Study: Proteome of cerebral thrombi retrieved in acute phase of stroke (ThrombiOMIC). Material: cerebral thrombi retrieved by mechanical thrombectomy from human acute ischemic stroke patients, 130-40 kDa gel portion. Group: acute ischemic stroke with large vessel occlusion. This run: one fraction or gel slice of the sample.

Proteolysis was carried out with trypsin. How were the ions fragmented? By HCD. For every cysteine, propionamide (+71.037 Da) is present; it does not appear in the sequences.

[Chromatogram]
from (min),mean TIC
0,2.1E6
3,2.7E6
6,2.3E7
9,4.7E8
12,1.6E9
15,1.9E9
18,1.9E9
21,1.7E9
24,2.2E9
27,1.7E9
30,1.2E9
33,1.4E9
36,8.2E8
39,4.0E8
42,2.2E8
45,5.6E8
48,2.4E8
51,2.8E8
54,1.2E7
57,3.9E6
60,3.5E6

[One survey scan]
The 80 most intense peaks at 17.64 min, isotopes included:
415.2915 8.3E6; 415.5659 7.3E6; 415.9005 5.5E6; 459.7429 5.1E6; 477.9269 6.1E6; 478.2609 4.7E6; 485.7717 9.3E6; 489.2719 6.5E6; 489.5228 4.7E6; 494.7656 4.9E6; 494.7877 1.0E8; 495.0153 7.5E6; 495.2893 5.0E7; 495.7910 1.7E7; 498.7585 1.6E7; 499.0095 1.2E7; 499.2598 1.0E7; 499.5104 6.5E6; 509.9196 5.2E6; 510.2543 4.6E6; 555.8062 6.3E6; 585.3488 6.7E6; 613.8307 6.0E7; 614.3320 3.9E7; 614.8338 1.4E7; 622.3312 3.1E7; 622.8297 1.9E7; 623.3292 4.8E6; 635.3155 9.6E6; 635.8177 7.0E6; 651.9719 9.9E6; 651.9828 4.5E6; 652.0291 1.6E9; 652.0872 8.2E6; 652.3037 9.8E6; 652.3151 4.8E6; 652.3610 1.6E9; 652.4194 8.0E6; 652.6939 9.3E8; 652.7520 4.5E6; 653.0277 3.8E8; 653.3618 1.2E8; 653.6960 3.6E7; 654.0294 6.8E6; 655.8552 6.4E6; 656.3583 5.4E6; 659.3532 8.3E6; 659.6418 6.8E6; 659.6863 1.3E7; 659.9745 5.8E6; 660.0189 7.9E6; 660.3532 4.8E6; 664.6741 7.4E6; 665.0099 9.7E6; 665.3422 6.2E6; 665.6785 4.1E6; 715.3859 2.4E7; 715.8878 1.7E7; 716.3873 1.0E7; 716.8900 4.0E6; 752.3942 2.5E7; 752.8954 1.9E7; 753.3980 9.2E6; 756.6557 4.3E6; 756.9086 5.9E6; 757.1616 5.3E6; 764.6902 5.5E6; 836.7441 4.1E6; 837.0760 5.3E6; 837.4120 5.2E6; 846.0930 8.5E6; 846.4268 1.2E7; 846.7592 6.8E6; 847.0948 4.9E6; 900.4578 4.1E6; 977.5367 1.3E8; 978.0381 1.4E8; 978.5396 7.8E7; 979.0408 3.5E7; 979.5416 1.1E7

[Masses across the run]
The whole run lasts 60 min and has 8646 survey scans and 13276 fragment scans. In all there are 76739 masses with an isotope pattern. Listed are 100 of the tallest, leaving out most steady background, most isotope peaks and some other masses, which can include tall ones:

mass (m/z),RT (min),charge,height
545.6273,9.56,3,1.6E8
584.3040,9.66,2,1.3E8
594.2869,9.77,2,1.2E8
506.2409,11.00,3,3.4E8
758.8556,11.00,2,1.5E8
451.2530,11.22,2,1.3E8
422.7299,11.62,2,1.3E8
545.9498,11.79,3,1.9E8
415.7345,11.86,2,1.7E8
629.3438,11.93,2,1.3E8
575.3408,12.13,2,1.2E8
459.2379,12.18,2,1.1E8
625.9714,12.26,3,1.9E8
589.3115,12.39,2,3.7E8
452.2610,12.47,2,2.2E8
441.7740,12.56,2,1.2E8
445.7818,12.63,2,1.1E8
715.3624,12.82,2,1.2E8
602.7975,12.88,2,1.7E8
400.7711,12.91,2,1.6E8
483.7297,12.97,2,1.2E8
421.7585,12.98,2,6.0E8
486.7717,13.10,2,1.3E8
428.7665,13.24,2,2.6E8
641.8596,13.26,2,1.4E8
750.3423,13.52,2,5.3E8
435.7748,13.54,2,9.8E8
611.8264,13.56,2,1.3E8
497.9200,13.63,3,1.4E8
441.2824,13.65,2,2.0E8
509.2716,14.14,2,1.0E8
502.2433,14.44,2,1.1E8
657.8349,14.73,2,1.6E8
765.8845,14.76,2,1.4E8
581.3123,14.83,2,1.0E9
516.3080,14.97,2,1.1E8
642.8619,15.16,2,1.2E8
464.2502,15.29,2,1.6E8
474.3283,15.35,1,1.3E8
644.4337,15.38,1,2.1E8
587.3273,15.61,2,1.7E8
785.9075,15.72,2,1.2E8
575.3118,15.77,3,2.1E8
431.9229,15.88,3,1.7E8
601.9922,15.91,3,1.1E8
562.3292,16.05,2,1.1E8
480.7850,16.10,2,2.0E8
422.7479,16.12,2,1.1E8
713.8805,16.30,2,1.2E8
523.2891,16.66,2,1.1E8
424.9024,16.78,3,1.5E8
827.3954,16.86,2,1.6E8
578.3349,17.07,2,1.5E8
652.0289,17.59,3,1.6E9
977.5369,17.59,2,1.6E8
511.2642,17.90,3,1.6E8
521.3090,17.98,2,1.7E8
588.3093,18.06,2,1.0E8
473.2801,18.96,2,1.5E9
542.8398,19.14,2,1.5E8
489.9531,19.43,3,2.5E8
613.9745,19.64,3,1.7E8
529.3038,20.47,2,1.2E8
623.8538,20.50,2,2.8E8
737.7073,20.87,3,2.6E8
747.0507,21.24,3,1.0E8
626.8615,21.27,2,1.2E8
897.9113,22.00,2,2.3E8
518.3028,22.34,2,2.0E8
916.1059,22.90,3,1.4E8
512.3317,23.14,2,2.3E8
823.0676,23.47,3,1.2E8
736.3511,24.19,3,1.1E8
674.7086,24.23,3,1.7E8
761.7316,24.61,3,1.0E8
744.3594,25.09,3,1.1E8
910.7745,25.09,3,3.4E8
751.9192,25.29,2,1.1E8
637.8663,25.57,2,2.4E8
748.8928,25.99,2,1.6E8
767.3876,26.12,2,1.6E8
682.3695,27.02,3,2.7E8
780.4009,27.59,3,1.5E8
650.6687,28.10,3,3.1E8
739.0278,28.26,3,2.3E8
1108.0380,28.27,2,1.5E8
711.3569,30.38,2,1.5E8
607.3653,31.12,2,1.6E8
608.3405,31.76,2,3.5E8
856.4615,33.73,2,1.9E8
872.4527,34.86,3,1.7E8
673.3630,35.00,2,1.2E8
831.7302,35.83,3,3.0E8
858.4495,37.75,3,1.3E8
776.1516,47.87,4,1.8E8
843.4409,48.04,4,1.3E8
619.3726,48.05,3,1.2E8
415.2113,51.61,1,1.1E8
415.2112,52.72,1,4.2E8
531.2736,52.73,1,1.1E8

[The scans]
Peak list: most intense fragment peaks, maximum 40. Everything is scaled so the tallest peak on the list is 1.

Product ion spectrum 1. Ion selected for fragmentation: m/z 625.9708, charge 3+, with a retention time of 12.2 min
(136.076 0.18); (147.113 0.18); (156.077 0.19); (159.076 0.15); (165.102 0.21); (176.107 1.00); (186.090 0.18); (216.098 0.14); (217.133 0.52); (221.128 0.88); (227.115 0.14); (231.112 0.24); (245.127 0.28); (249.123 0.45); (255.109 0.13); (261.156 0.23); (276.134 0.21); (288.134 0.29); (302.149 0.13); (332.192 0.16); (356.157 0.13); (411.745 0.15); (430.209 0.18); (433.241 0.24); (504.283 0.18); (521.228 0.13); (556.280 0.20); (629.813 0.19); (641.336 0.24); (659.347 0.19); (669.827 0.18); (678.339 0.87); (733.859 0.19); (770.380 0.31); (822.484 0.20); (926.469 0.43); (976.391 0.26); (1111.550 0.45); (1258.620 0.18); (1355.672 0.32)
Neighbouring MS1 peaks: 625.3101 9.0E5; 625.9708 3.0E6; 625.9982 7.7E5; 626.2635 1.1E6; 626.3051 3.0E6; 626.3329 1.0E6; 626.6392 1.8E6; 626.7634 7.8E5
Marked peaks: 147.113 [y1]; 261.156 [y2]; 332.192 [y3]; 433.241 [y4]; 504.283 [y5]; 641.336 [y6]; 770.380 [y7]; 926.469 [y9]; 1111.550 [y11]; 556.280 [y11 2+]; 1258.620 [y12]; 629.813 [y12 2+]; 1355.672 [y13]; 678.339 [y13 2+]; 249.123 [b2]; 669.827 [y13-NH3 2+]; 733.859 [y14-NH3 2+]; 231.112 [b2-H2O]; 288.134 [b3-H2O]; 221.128 [a2]; 159.076 [int TG]; 216.098 [int SQ]; 217.133 [int PF-CO]; 245.127 [int PF]; 302.149 [int PFG]; 430.209 [int QPFG]
Possible peptides: {"FTGSQPFGQGVEHATANK": "99%"}
Source protein: Thrombospondin-1 (THBS1, P07996)

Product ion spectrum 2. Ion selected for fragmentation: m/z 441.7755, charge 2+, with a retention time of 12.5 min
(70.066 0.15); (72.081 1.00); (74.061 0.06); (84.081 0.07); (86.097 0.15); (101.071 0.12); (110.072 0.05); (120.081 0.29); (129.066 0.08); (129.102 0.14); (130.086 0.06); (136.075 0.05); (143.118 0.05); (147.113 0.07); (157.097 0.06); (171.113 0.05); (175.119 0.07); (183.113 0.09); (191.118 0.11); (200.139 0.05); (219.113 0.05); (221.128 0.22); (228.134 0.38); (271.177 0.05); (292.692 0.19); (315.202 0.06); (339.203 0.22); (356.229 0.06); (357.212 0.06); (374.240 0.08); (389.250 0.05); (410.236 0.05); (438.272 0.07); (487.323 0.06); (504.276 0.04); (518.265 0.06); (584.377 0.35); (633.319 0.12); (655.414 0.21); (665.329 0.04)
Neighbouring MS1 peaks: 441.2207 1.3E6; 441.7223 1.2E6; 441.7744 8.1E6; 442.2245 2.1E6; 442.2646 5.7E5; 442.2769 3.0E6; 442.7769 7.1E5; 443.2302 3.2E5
Marked peaks: 147.113 [y1]; 374.240 [y3]; 487.323 [y4]; 584.377 [y5]; 292.692 [y5 2+]; 655.414 [y6]; 129.066 [b2]; 228.134 [b3]; 129.102 [y1-H2O]; 130.086 [y1-NH3]; 356.229 [y3-H2O]; 357.212 [y3-NH3]; 101.071 [a2]; 200.139 [a3]; 143.118 [int VA-CO]; 157.097 [int GV]; 171.113 [int VA]; 339.203 [int PLQ]; 438.272 [int PLQV]; 70.066 [imm P]; 72.081 [imm V]; 84.081 [imm K-NH3]; 86.097 [imm L/I]
Possible peptides: {"AGVAPLQVK": "99%"}
Source protein: Filamin-A (FLNA, P21333)

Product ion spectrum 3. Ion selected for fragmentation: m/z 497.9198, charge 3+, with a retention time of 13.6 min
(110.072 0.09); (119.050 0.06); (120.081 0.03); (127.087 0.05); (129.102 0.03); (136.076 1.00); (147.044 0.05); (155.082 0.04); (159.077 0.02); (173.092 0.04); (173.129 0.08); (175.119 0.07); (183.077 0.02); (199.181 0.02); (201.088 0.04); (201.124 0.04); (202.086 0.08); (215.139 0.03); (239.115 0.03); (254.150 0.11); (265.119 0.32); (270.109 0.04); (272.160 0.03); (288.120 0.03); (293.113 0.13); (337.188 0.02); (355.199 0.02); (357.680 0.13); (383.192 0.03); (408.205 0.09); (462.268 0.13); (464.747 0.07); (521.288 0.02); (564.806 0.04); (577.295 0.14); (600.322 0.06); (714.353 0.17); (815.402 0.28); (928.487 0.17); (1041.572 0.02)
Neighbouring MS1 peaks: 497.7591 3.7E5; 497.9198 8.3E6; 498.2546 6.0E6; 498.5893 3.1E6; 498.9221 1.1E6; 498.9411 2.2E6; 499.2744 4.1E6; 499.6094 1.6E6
Marked peaks: 175.119 [y1]; 462.268 [y4]; 577.295 [y5]; 714.353 [y6]; 357.680 [y6 2+]; 815.402 [y7]; 408.205 [y7 2+]; 928.487 [y8]; 464.747 [y8 2+]; 1041.572 [y9]; 521.288 [y9 2+]; 564.806 [y10 2+]; 600.322 [y11 2+]; 293.113 [b2]; 265.119 [a2]; 159.077 [int AS]; 173.092 [int EA-CO]; 173.129 [int SI-CO]; 183.077 [int EA-H2O]; 201.088 [int EA]; 201.124 [int SI]; 215.139 [int LT]; 239.115 [int TH]; 254.150 [int ASI-H2O]; 270.109 [int EAS-H2O]; 272.160 [int ASI]; 288.120 [int EAS]; 110.072 [imm H]; 136.076 [imm Y]
Possible peptides: {"YEASILTHDSSIR": "99%"}
Source protein: Fibrinogen gamma chain (FGG, P02679)

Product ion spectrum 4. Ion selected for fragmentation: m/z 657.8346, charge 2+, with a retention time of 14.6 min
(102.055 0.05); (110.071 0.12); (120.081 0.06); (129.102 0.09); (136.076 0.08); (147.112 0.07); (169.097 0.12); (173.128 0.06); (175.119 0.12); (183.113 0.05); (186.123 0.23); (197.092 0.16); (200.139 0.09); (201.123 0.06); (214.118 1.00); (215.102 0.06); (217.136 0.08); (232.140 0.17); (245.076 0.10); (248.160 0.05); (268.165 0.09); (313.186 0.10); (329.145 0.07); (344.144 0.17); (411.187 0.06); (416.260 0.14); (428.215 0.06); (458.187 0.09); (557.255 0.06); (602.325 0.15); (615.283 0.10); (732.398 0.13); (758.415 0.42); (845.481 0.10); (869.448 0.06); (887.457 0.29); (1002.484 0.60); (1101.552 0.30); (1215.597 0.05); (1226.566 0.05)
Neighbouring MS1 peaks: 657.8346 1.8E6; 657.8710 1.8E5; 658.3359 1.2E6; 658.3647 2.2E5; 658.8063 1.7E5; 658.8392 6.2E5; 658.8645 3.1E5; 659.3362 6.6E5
Marked peaks: 175.119 [y1]; 232.140 [y2]; 416.260 [y4]; 602.325 [y6]; 758.415 [y8]; 887.457 [y9]; 1002.484 [y10]; 1101.552 [y11]; 1215.597 [y12]; 214.118 [b2]; 313.186 [b3]; 428.215 [b4]; 557.255 [b5]; 869.448 [y9-H2O]; 197.092 [b2-NH3]; 411.187 [b4-NH3]; 186.123 [a2]; 215.102 [int VD]; 245.076 [int DE]; 329.145 [int NVD]; 344.144 [int VDE]; 458.187 [int NVDE]; 102.055 [imm E]
Possible peptides: {"VNVDEVGGEALGR": "99%"}
Source protein: Hemoglobin subunit beta (HBB, P68871) (or a close relative)

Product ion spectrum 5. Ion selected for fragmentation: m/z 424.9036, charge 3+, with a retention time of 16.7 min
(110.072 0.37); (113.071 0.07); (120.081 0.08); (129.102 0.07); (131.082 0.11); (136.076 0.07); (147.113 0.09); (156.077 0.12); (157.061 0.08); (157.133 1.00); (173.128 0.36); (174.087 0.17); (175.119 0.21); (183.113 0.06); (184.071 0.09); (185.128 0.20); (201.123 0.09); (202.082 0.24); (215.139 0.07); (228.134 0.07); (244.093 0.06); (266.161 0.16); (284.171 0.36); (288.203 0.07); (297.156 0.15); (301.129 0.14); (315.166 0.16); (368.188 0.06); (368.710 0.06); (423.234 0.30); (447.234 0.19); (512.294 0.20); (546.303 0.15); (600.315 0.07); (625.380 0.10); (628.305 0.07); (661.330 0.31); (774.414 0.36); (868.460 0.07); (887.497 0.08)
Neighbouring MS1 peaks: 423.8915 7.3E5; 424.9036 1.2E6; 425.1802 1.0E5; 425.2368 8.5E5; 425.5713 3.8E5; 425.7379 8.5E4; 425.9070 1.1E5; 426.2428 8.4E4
Marked peaks: 147.113 [y1]; 284.171 [y2]; 447.234 [y3]; 546.303 [y4]; 661.330 [y5]; 774.414 [y6]; 887.497 [y7]; 185.128 [b2]; 129.102 [y1-H2O]; 266.161 [y2-H2O]; 157.133 [a2]; 173.128 [int SI-CO]; 174.087 [int NS-CO]; 183.113 [int SI-H2O]; 184.071 [int NS-H2O]; 201.123 [int SI]; 202.082 [int NS]; 228.134 [int LN]; 297.156 [int LNS-H2O]; 301.129 [int YH]; 315.166 [int LNS]; 110.072 [imm H]; 136.076 [imm Y]
Possible peptides: {"ALNSIIDVYHK": "99%"}
Source protein: Protein S100-A8 (S100A8, P05109)

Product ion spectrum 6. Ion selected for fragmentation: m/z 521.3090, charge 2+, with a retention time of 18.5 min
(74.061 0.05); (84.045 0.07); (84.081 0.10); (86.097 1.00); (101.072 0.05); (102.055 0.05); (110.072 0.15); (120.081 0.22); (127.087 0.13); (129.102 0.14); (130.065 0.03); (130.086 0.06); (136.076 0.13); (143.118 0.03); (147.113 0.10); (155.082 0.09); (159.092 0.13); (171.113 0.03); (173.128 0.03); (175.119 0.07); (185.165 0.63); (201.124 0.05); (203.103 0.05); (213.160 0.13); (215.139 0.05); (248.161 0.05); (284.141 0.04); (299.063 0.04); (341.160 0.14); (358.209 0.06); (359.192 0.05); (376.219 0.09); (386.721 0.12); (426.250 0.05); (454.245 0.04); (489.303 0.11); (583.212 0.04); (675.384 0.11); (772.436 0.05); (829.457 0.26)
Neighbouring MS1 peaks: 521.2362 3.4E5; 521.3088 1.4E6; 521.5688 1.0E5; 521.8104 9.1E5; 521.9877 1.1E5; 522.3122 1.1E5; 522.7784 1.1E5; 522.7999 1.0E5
Marked peaks: 147.113 [y1]; 248.161 [y2]; 376.219 [y3]; 489.303 [y4]; 675.384 [y5]; 772.436 [y6]; 386.721 [y6 2+]; 829.457 [y7]; 213.160 [b2]; 129.102 [y1-H2O]; 130.086 [y1-NH3]; 358.209 [y3-H2O]; 359.192 [y3-NH3]; 185.165 [a2]; 127.087 [int GP-CO]; 143.118 [int IG-CO]; 155.082 [int GP]; 171.113 [int IG]; 284.141 [int PW]; 341.160 [int GPW]; 454.245 [int IGPW]; 74.061 [imm T]; 84.045 [imm Q-NH3]; 84.081 [imm K-NH3]; 86.097 [imm L/I]; 101.072 [imm Q]; 159.092 [imm W]
Possible peptides: {"VIGPWIQTK": "99%"}
Source protein: Alpha-actinin-1 (ACTN1, P12814)

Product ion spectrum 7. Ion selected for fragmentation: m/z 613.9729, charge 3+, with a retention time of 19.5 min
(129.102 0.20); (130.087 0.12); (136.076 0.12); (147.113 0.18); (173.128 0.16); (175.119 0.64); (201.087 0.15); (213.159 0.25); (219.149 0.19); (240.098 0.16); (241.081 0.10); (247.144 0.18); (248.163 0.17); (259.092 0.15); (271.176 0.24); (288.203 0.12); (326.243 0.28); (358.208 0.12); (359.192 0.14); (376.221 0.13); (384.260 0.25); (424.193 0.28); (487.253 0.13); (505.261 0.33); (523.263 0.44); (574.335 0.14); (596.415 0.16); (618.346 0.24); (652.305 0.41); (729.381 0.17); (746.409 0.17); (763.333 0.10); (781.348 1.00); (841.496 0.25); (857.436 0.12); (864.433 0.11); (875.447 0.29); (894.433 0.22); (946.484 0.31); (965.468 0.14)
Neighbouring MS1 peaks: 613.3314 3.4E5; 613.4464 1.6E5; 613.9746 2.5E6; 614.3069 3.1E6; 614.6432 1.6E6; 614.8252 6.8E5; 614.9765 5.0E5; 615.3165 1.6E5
Marked peaks: 147.113 [y1]; 248.163 [y2]; 376.221 [y3]; 505.261 [y4]; 618.346 [y5]; 746.409 [y6]; 875.447 [y7]; 946.484 [y8]; 424.193 [b4]; 523.263 [b5]; 652.305 [b6]; 781.348 [b7]; 894.433 [b8]; 965.468 [b9]; 129.102 [y1-H2O]; 130.087 [y1-NH3]; 358.208 [y3-H2O]; 359.192 [y3-NH3]; 487.253 [y4-H2O]; 729.381 [y6-NH3]; 857.436 [y7-H2O]; 763.333 [b7-H2O]; 201.087 [int AE]; 241.081 [int EE-H2O]; 259.092 [int EE]
Possible peptides: {"HSQAVEELAEQLEQTK": "99%"}
Source protein: Myosin-9 (MYH9, P35579)

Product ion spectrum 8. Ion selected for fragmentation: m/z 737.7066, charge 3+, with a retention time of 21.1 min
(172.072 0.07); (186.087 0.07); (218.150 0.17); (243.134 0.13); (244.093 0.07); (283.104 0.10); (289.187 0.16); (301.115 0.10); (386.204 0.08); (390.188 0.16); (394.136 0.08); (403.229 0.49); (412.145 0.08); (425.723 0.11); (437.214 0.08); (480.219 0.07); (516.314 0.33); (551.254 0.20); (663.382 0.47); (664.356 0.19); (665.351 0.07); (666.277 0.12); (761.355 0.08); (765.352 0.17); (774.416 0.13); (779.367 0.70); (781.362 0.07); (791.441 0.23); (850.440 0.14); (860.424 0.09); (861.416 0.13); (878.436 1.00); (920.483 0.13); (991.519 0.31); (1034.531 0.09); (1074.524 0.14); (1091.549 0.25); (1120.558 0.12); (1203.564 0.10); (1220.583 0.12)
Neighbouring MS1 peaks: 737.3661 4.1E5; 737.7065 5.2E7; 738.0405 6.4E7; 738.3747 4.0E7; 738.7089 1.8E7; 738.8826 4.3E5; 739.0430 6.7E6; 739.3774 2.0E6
Marked peaks: 218.150 [y2]; 289.187 [y3]; 403.229 [y4]; 516.314 [y5]; 663.382 [y6]; 791.441 [y7]; 920.483 [y8]; 1034.531 [y9]; 1091.549 [y10]; 1220.583 [y11]; 437.214 [b4]; 551.254 [b5]; 779.367 [b7]; 390.188 [b7 2+]; 878.436 [b8]; 991.519 [b9]; 1120.558 [b10]; 386.204 [y4-NH3]; 774.416 [y7-NH3]; 1074.524 [y10-NH3]; 1203.564 [y11-NH3]; 761.355 [b7-H2O]; 860.424 [b8-H2O]; 861.416 [b8-NH3]; 850.440 [a8]; 172.072 [int GN]; 186.087 [int NA]; 243.134 [int LE]; 244.093 [int NE]; 283.104 [int EGN-H2O]; 301.115 [int EGN]; 480.219 [int HNID]
Possible peptides: {"LGEHNIDVLEGNEQFINAAK": "99%"}
Source protein: Trypsin (P00761, Sus scrofa), a common contaminant

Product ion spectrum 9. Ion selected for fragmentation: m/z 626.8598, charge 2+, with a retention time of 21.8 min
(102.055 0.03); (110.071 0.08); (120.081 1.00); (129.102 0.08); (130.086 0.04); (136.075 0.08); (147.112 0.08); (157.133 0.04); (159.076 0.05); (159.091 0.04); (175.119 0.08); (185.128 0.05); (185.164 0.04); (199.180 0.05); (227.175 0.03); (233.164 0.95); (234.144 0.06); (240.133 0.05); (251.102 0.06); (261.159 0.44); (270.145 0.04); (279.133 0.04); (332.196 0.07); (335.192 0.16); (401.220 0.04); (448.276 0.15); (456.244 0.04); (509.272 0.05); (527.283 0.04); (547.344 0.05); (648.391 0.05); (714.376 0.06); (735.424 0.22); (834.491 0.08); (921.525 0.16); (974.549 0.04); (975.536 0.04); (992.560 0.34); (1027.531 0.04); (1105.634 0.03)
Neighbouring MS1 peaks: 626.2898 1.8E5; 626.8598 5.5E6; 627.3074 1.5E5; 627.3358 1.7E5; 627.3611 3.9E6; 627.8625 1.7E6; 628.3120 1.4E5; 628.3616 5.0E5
Marked peaks: 147.112 [y1]; 234.144 [y2]; 335.192 [y3]; 448.276 [y4]; 547.344 [y5]; 648.391 [y6]; 735.424 [y7]; 834.491 [y8]; 921.525 [y9]; 992.560 [y10]; 1105.634 [y11]; 261.159 [b2]; 332.196 [b3]; 129.102 [y1-H2O]; 130.086 [y1-NH3]; 974.549 [y10-H2O]; 975.536 [y10-NH3]; 401.220 [b4-H2O]; 233.164 [a2]; 157.133 [int LA-CO]; 159.076 [int AS]; 185.128 [int LA]; 120.081 [imm F]
Possible peptides: {"FLASVSTVLTSK": "99%"}
Source protein: Hemoglobin subunit alpha (HBA1, P69905) (or a close relative)

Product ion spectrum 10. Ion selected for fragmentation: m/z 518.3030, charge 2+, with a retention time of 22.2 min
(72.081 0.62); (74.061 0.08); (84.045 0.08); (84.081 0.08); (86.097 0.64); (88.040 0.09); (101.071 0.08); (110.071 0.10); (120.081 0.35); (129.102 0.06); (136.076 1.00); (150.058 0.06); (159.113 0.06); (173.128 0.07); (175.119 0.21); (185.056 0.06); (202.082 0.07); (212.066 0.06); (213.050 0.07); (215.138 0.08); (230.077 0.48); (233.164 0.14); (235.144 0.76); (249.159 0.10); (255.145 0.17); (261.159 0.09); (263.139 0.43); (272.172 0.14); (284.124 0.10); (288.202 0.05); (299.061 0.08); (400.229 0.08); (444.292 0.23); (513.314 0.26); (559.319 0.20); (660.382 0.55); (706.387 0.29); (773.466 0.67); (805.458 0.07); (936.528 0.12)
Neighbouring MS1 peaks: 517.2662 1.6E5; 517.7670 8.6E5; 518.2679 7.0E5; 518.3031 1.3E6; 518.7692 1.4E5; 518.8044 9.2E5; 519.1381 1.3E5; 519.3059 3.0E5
Marked peaks: 175.119 [y1]; 272.172 [y2]; 400.229 [y3]; 513.314 [y4]; 660.382 [y5]; 773.466 [y6]; 936.528 [y7]; 263.139 [b2]; 255.145 [y2-NH3]; 235.144 [a2]; 233.164 [int LF-CO]; 261.159 [int LF]; 72.081 [imm V]; 84.045 [imm Q-NH3]; 86.097 [imm L/I]; 101.071 [imm Q]; 120.081 [imm F]; 136.076 [imm Y]
Possible peptides: {"VYLFLQPR": "99%"}
Source protein: Integrin alpha-IIb (ITGA2B, P08514)

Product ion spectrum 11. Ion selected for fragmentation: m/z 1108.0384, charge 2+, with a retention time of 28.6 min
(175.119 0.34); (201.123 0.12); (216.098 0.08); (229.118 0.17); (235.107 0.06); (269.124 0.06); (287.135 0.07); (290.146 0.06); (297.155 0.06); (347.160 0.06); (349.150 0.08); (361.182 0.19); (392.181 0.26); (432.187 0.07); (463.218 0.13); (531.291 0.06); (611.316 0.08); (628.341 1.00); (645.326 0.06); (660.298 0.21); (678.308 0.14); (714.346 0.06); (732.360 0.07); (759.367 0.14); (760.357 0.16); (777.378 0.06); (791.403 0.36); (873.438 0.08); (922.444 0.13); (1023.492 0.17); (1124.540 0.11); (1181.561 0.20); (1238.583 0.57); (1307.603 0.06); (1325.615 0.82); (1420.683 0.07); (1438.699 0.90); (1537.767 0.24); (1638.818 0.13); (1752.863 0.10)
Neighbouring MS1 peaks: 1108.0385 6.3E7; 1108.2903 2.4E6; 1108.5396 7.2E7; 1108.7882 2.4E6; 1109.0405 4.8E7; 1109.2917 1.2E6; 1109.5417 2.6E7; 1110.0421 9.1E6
Marked peaks: 175.119 [y1]; 290.146 [y2]; 361.182 [y3]; 531.291 [y5]; 628.341 [y6]; 791.403 [y7]; 922.444 [y8]; 1023.492 [y9]; 1124.540 [y10]; 1181.561 [y11]; 1238.583 [y12]; 1325.615 [y13]; 1438.699 [y14]; 1537.767 [y15]; 1638.818 [y16]; 1752.863 [y17]; 229.118 [b2]; 392.181 [b3]; 463.218 [b4]; 678.308 [b6]; 777.378 [b7]; 611.316 [y6-NH3]; 1307.603 [y13-H2O]; 1420.683 [y14-H2O]; 660.298 [b6-H2O]; 759.367 [b7-H2O]; 760.357 [b7-NH3]; 873.438 [b8-NH3]; 201.123 [a2]; 216.098 [int NT]; 235.107 [int YA]; 269.124 [int ANT-H2O]; 287.135 [int ANT]; 349.150 [int YAN]
Possible peptides: {"DLYANTVLSGGTTMYPGIADR": "99%"}
Source protein: Actin, cytoplasmic 2 (ACTG1, P63261) (or a close relative)

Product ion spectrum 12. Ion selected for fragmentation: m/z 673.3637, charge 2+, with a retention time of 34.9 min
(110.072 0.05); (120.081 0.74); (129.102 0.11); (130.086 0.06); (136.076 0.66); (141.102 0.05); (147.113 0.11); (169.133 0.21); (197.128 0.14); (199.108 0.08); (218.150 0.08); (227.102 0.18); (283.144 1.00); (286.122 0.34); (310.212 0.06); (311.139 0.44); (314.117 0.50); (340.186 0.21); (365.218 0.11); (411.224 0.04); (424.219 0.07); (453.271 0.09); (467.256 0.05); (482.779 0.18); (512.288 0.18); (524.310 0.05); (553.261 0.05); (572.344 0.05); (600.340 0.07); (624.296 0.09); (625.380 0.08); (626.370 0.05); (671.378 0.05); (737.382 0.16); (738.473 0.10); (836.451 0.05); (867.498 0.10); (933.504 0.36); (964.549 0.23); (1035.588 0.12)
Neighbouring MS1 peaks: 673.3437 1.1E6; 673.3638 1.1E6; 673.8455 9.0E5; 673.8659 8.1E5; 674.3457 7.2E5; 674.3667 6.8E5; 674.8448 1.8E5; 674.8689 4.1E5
Marked peaks: 147.113 [y1]; 218.150 [y2]; 365.218 [y3]; 512.288 [y4]; 867.498 [y7]; 964.549 [y8]; 482.779 [y8 2+]; 1035.588 [y9]; 311.139 [b2]; 129.102 [y1-H2O]; 130.086 [y1-NH3]; 283.144 [a2]; 199.108 [int PE-CO]; 227.102 [int PE]; 340.186 [int PEL]; 411.224 [int APEL]; 453.271 [int PELL]; 600.340 [int PELLF]; 120.081 [imm F]; 136.076 [imm Y]
Possible peptides: {"FYAPELLFFAK": "99%"}
Source protein: Albumin (ALB, P02768)

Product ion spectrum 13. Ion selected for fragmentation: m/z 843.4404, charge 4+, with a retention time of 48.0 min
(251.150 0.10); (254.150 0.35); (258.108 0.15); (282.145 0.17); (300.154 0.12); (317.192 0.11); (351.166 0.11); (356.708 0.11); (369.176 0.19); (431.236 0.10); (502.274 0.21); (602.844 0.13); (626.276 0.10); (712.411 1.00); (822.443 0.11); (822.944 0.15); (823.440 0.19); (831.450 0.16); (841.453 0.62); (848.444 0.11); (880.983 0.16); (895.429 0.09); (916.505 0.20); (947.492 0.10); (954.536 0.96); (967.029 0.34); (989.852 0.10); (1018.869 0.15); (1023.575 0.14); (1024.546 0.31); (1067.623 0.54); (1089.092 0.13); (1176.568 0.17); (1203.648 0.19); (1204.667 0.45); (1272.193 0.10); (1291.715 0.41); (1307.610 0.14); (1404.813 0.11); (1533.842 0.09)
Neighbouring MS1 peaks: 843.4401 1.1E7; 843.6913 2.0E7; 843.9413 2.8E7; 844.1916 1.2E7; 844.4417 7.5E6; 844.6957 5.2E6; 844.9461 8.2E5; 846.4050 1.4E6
Marked peaks: 317.192 [y3]; 431.236 [y4]; 502.274 [y5]; 712.411 [y7]; 356.708 [y7 2+]; 841.453 [y8]; 954.536 [y9]; 1067.623 [y10]; 1204.667 [y11]; 602.844 [y11 2+]; 1291.715 [y12]; 1404.813 [y13]; 1533.842 [y14]; 831.450 [y15 2+]; 880.983 [y16 2+]; 916.505 [y17 2+]; 967.029 [y18 2+]; 1023.575 [y19 2+]; 1089.092 [y20 2+]; 1203.648 [y22 2+]; 848.444 [y23 3+]; 1024.546 [y28 3+]; 300.154 [b3]; 1018.869 [b28 3+]; 823.440 [y8-H2O]; 822.443 [y15-H2O 2+]; 822.944 [y15-NH3 2+]; 282.145 [b3-H2O]; 369.176 [b4-H2O]; 626.276 [b6-H2O]; 1176.568 [b11-H2O]; 1307.610 [b12-H2O]; 251.150 [int LH]; 258.108 [int QE]
Possible peptides: {"EGISQEALHTQMLTAVQEISHLIEPLANAAR": "99%"}
Source protein: Talin-1 (TLN1, Q9Y490)

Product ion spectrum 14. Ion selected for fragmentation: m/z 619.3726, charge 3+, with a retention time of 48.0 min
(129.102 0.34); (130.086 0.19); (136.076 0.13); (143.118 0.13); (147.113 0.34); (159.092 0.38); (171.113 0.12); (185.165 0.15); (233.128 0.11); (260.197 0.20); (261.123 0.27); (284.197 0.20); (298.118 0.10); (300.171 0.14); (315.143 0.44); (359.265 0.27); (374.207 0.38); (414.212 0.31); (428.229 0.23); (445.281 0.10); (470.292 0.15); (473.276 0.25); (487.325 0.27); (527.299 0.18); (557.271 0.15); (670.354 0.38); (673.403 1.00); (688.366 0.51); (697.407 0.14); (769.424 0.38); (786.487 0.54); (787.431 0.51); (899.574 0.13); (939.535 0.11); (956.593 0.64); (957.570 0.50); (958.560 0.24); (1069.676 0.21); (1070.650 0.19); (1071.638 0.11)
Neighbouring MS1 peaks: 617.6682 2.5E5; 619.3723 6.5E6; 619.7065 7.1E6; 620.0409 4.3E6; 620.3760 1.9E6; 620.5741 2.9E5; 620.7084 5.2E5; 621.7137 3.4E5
Marked peaks: 147.113 [y1]; 260.197 [y2]; 359.265 [y3]; 487.325 [y4]; 673.403 [y5]; 786.487 [y6]; 899.574 [y7]; 956.593 [y8]; 1069.676 [y9]; 688.366 [b6]; 787.431 [b7]; 129.102 [y1-H2O]; 130.086 [y1-NH3]; 470.292 [y4-NH3]; 557.271 [b5-H2O]; 670.354 [b6-H2O]; 769.424 [b7-H2O]; 939.535 [b9-H2O]; 527.299 [b10-NH3 2+]; 143.118 [int LG-CO]; 171.113 [int LG]; 233.128 [int PY-CO]; 261.123 [int PY]; 284.197 [int LGL]; 300.171 [int LW]; 315.143 [int WQ]; 374.207 [int PYL]; 414.212 [int WQV]; 428.229 [int LWQ]; 473.276 [int PYLV]; 136.076 [imm Y]; 159.092 [imm W]
Possible peptides: {"EGKPYLVLGLLWQVIK": "99%"}
Source protein: Plastin-2 (LCP1, P13796)

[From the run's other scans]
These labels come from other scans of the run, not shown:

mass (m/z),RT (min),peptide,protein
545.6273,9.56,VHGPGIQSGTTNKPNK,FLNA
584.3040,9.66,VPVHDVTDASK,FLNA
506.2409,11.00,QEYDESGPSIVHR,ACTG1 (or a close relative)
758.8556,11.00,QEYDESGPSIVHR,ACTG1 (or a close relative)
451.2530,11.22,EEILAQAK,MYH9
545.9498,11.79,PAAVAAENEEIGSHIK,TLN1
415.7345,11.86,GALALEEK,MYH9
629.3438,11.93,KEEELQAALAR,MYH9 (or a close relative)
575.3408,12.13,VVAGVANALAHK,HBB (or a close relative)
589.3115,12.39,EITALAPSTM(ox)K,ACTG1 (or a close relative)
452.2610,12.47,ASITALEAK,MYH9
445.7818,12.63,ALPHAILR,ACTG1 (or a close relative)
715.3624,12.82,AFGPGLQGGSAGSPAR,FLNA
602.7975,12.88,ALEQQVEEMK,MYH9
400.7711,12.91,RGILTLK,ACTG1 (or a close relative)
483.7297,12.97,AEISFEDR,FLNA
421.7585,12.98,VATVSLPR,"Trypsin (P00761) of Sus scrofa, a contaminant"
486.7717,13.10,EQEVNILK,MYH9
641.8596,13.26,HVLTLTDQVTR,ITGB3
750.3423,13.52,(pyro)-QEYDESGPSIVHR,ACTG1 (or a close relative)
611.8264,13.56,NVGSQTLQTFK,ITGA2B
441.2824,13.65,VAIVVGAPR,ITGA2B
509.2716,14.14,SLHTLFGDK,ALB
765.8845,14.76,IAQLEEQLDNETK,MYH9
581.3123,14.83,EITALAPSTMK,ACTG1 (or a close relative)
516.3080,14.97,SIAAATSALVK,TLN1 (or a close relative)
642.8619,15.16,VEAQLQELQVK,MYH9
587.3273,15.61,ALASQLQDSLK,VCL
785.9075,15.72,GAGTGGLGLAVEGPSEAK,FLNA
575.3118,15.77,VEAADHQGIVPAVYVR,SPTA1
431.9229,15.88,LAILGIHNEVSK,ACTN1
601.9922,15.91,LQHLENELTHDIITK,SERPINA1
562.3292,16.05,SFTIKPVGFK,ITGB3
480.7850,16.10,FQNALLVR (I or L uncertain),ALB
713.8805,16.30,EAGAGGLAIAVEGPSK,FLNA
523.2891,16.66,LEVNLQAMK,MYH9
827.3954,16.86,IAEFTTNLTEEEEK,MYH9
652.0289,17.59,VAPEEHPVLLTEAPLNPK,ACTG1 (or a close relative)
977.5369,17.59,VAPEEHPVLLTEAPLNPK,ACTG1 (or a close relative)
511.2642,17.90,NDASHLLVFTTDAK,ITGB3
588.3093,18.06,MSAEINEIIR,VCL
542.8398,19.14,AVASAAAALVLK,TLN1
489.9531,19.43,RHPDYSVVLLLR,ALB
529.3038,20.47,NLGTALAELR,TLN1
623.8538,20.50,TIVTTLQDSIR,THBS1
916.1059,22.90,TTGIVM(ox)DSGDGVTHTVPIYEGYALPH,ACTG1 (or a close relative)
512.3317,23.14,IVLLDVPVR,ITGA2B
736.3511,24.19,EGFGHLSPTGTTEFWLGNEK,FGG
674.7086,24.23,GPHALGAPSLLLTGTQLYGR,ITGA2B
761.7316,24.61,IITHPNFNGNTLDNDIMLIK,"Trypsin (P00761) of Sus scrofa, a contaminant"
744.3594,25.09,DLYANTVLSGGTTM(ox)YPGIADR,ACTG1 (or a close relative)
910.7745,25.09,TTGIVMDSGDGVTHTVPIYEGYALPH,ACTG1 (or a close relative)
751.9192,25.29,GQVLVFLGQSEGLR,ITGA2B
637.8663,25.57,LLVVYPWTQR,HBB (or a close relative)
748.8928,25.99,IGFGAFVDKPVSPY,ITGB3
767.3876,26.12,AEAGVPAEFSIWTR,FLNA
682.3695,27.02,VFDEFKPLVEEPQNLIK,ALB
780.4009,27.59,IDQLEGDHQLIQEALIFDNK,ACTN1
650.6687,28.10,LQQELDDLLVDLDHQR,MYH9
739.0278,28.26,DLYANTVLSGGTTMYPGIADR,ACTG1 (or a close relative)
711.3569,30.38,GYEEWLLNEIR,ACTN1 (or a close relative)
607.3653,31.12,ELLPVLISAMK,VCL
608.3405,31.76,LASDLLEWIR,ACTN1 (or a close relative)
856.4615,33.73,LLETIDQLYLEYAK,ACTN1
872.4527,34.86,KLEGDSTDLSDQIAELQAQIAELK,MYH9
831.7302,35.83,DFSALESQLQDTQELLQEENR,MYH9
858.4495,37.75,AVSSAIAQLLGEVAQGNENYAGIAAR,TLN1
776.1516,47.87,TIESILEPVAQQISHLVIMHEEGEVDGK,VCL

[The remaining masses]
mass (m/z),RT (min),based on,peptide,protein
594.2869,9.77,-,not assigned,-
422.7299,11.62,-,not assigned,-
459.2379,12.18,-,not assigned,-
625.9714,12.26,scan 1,FTGSQPFGQGVEHATANK,THBS1
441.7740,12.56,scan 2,AGVAPLQVK,FLNA
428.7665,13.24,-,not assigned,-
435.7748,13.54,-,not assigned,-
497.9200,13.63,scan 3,YEASILTHDSSIR,FGG
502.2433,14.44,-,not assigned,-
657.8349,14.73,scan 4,VNVDEVGGEALGR,HBB (or a close relative)
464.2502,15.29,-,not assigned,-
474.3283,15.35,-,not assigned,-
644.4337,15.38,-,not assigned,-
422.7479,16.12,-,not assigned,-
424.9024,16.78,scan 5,ALNSIIDVYHK,S100A8
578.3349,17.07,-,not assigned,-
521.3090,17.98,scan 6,VIGPWIQTK,ACTN1
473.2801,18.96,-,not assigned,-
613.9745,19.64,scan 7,HSQAVEELAEQLEQTK,MYH9
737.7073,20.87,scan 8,LGEHNIDVLEGNEQFINAAK,"Trypsin (P00761) of Sus scrofa, a contaminant"
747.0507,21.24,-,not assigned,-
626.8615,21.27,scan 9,FLASVSTVLTSK,HBA1 (or a close relative)
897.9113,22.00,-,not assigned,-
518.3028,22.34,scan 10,VYLFLQPR,ITGA2B
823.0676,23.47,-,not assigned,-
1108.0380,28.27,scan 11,DLYANTVLSGGTTMYPGIADR,ACTG1 (or a close relative)
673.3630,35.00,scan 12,FYAPELLFFAK,ALB
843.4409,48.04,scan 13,EGISQEALHTQMLTAVQEISHLIEPLANAAR,TLN1
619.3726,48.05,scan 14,EGKPYLVLGLLWQVIK,LCP1
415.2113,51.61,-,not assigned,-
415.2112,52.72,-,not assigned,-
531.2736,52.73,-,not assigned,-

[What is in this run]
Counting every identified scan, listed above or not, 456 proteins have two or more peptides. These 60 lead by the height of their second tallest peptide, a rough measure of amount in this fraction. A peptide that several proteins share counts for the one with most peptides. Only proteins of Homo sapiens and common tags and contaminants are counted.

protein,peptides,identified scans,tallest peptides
"Actin, cytoplasmic 2 (ACTG1, P63261)",72,442,1.6E9 1.0E9 9.8E8
"Alpha-actinin-1 (ACTN1, P12814)",92,326,5.7E8 3.5E8 1.9E8
"Myosin-9 (MYH9, P35579)",110,376,3.1E8 3.0E8 2.2E8
"Talin-1 (TLN1, Q9Y490)",152,458,7.8E8 2.8E8 1.9E8
"Thrombospondin-1 (THBS1, P07996)",61,135,2.8E8 2.8E8 1.9E8
"Trypsin (P00761, Sus scrofa), a common contaminant",14,37,6.0E8 2.6E8 1.0E8
"Albumin (ALB, P02768)",65,234,2.7E8 2.5E8 2.0E8
"Hemoglobin subunit beta (HBB, P68871)",18,62,2.9E8 2.4E8 1.6E8
"Integrin alpha-IIb (ITGA2B, P08514)",54,195,2.3E8 2.0E8 2.0E8
"Vinculin (VCL, P18206)",80,233,1.8E8 1.7E8 1.6E8
"Filamin-A (FLNA, P21333)",200,389,1.6E8 1.6E8 1.3E8
"Integrin beta-3 (ITGB3, P05106)",41,86,1.6E8 1.6E8 1.4E8
"Hemoglobin subunit alpha (HBA1, P69905)",20,84,1.2E8 1.2E8 1.1E8
"Fibrinogen gamma chain (FGG, P02679)",32,71,1.4E8 1.1E8 9.8E7
"Alpha-1-antitrypsin (SERPINA1, P01009)",43,77,1.1E8 9.8E7 6.7E7
"Fibrinogen beta chain (FGB, P02675)",34,100,7.6E7 7.1E7 6.1E7
"Protein S100-A8 (S100A8, P05109)",8,16,1.5E8 6.2E7 5.0E7
"Coagulation factor XIII A chain (F13A1, P00488)",42,94,5.8E7 5.6E7 5.3E7
"Solute carrier family 2, facilitated glucose transporter member 3 (SLC2A3, P11169)",9,25,7.4E7 5.3E7 2.2E7
"Plastin-2 (LCP1, P13796)",36,83,1.2E8 5.2E7 5.0E7
"Platelet glycoprotein 4 (CD36, P16671)",17,32,5.7E7 4.6E7 2.9E7
"Alpha-1-acid glycoprotein 1 (ORM1, P02763)",11,19,4.5E7 4.5E7 4.0E7
"ATP synthase F(1) complex subunit beta, mitochondrial (ATP5F1B, P06576)",28,87,5.8E7 4.1E7 3.8E7
"Haptoglobin (HP, P00738)",13,16,4.2E7 4.1E7 3.9E7
"Spectrin alpha chain, erythrocytic 1 (SPTA1, P02549)",100,156,2.1E8 3.9E7 2.2E7
"Matrix metalloproteinase-9 (MMP9, P14780)",30,60,5.9E7 3.8E7 3.6E7
"Fibrinogen alpha chain (FGA, P02671)",29,64,4.6E7 3.7E7 3.4E7
"Lactotransferrin (LTF, P02788)",33,49,8.2E7 3.7E7 3.2E7
"Immunoglobulin heavy constant alpha 1 (IGHA1, P01876)",9,11,4.4E7 3.4E7 2.0E7
"Multimerin-1 (MMRN1, Q13201)",32,68,3.4E7 3.3E7 1.6E7
"Tubulin alpha-1B chain (TUBA1B, P68363) (or a close relative)",17,60,9.7E7 3.3E7 2.6E7
"Serotransferrin (TF, P02787)",18,29,3.5E7 3.1E7 1.4E7
"Spectrin beta chain, erythrocytic (SPTB, P11277)",90,144,3.4E7 2.8E7 2.2E7
"Protein S100-A9 (S100A9, P06702)",9,43,6.2E7 2.8E7 2.7E7
"Clathrin heavy chain 1 (CLTC, Q00610)",54,97,3.1E7 2.7E7 1.9E7
"Band 3 anion transport protein (SLC4A1, P02730)",29,43,2.6E7 2.6E7 1.1E7
"Tropomyosin alpha-4 chain (TPM4, P67936)",17,22,3.2E7 2.2E7 1.2E7
"Gelsolin (GSN, P06396)",35,60,5.1E7 2.1E7 1.9E7
"Alpha-enolase (ENO1, P06733)",22,47,2.3E7 2.1E7 1.8E7
"Tubulin alpha-4A chain (TUBA4A, P68366)",3,7,2.0E7 2.0E7 8.2E6
"Integrin beta-1 (ITGB1, P05556)",24,31,2.0E7 1.9E7 1.7E7
"Leukocyte surface antigen CD47 (CD47, Q08722)",3,3,2.8E7 1.9E7 1.4E7
"Protein disulfide-isomerase A3 (PDIA3, P30101)",20,35,3.8E7 1.8E7 1.6E7
"Protein disulfide-isomerase (P4HB, P07237)",24,38,1.8E7 1.7E7 1.4E7
Immunoglobulin gamma-1 heavy chain (P0DOX5) (or a close relative),11,19,2.1E7 1.7E7 1.2E7
"P-selectin (SELP, P16109)",10,12,2.4E7 1.7E7 6.1E6
"Platelet endothelial cell adhesion molecule (PECAM1, P16284)",22,30,1.8E7 1.6E7 1.6E7
"Hemopexin (HPX, P02790)",15,23,1.6E7 1.6E7 1.1E7
"Transitional endoplasmic reticulum ATPase (VCP, P55072)",26,57,2.5E7 1.5E7 1.2E7
"Integrin alpha-6 (ITGA6, P23229)",32,44,1.9E7 1.5E7 1.2E7
"Integrin beta-2 (ITGB2, P05107)",15,20,1.9E7 1.5E7 1.3E7
"60 kDa heat shock protein, mitochondrial (HSPD1, P10809)",15,18,1.9E7 1.5E7 1.3E7
"Platelet glycoprotein Ib alpha chain (GP1BA, P07359)",7,9,1.5E7 1.5E7 3.5E6
"Alpha-actinin-4 (ACTN4, O43707)",34,61,1.5E7 1.4E7 1.4E7
"Tubulin beta-1 chain (TUBB1, Q9H4B7)",20,51,2.1E7 1.4E7 1.4E7
"Vimentin (VIM, P08670)",26,39,3.8E7 1.4E7 1.4E7
"Sarcoplasmic/endoplasmic reticulum calcium ATPase 3 (ATP2A3, Q93084)",19,32,4.7E7 1.3E7 7.9E6
"Actin-related protein 3 (ACTR3, P61158)",12,18,1.7E7 1.3E7 1.2E7
"HLA class I histocompatibility antigen, A alpha chain (HLA-A, P04439)",13,19,1.4E7 1.2E7 1.2E7
"Plasminogen (PLG, P00747)",14,16,1.7E7 1.2E7 1.1E7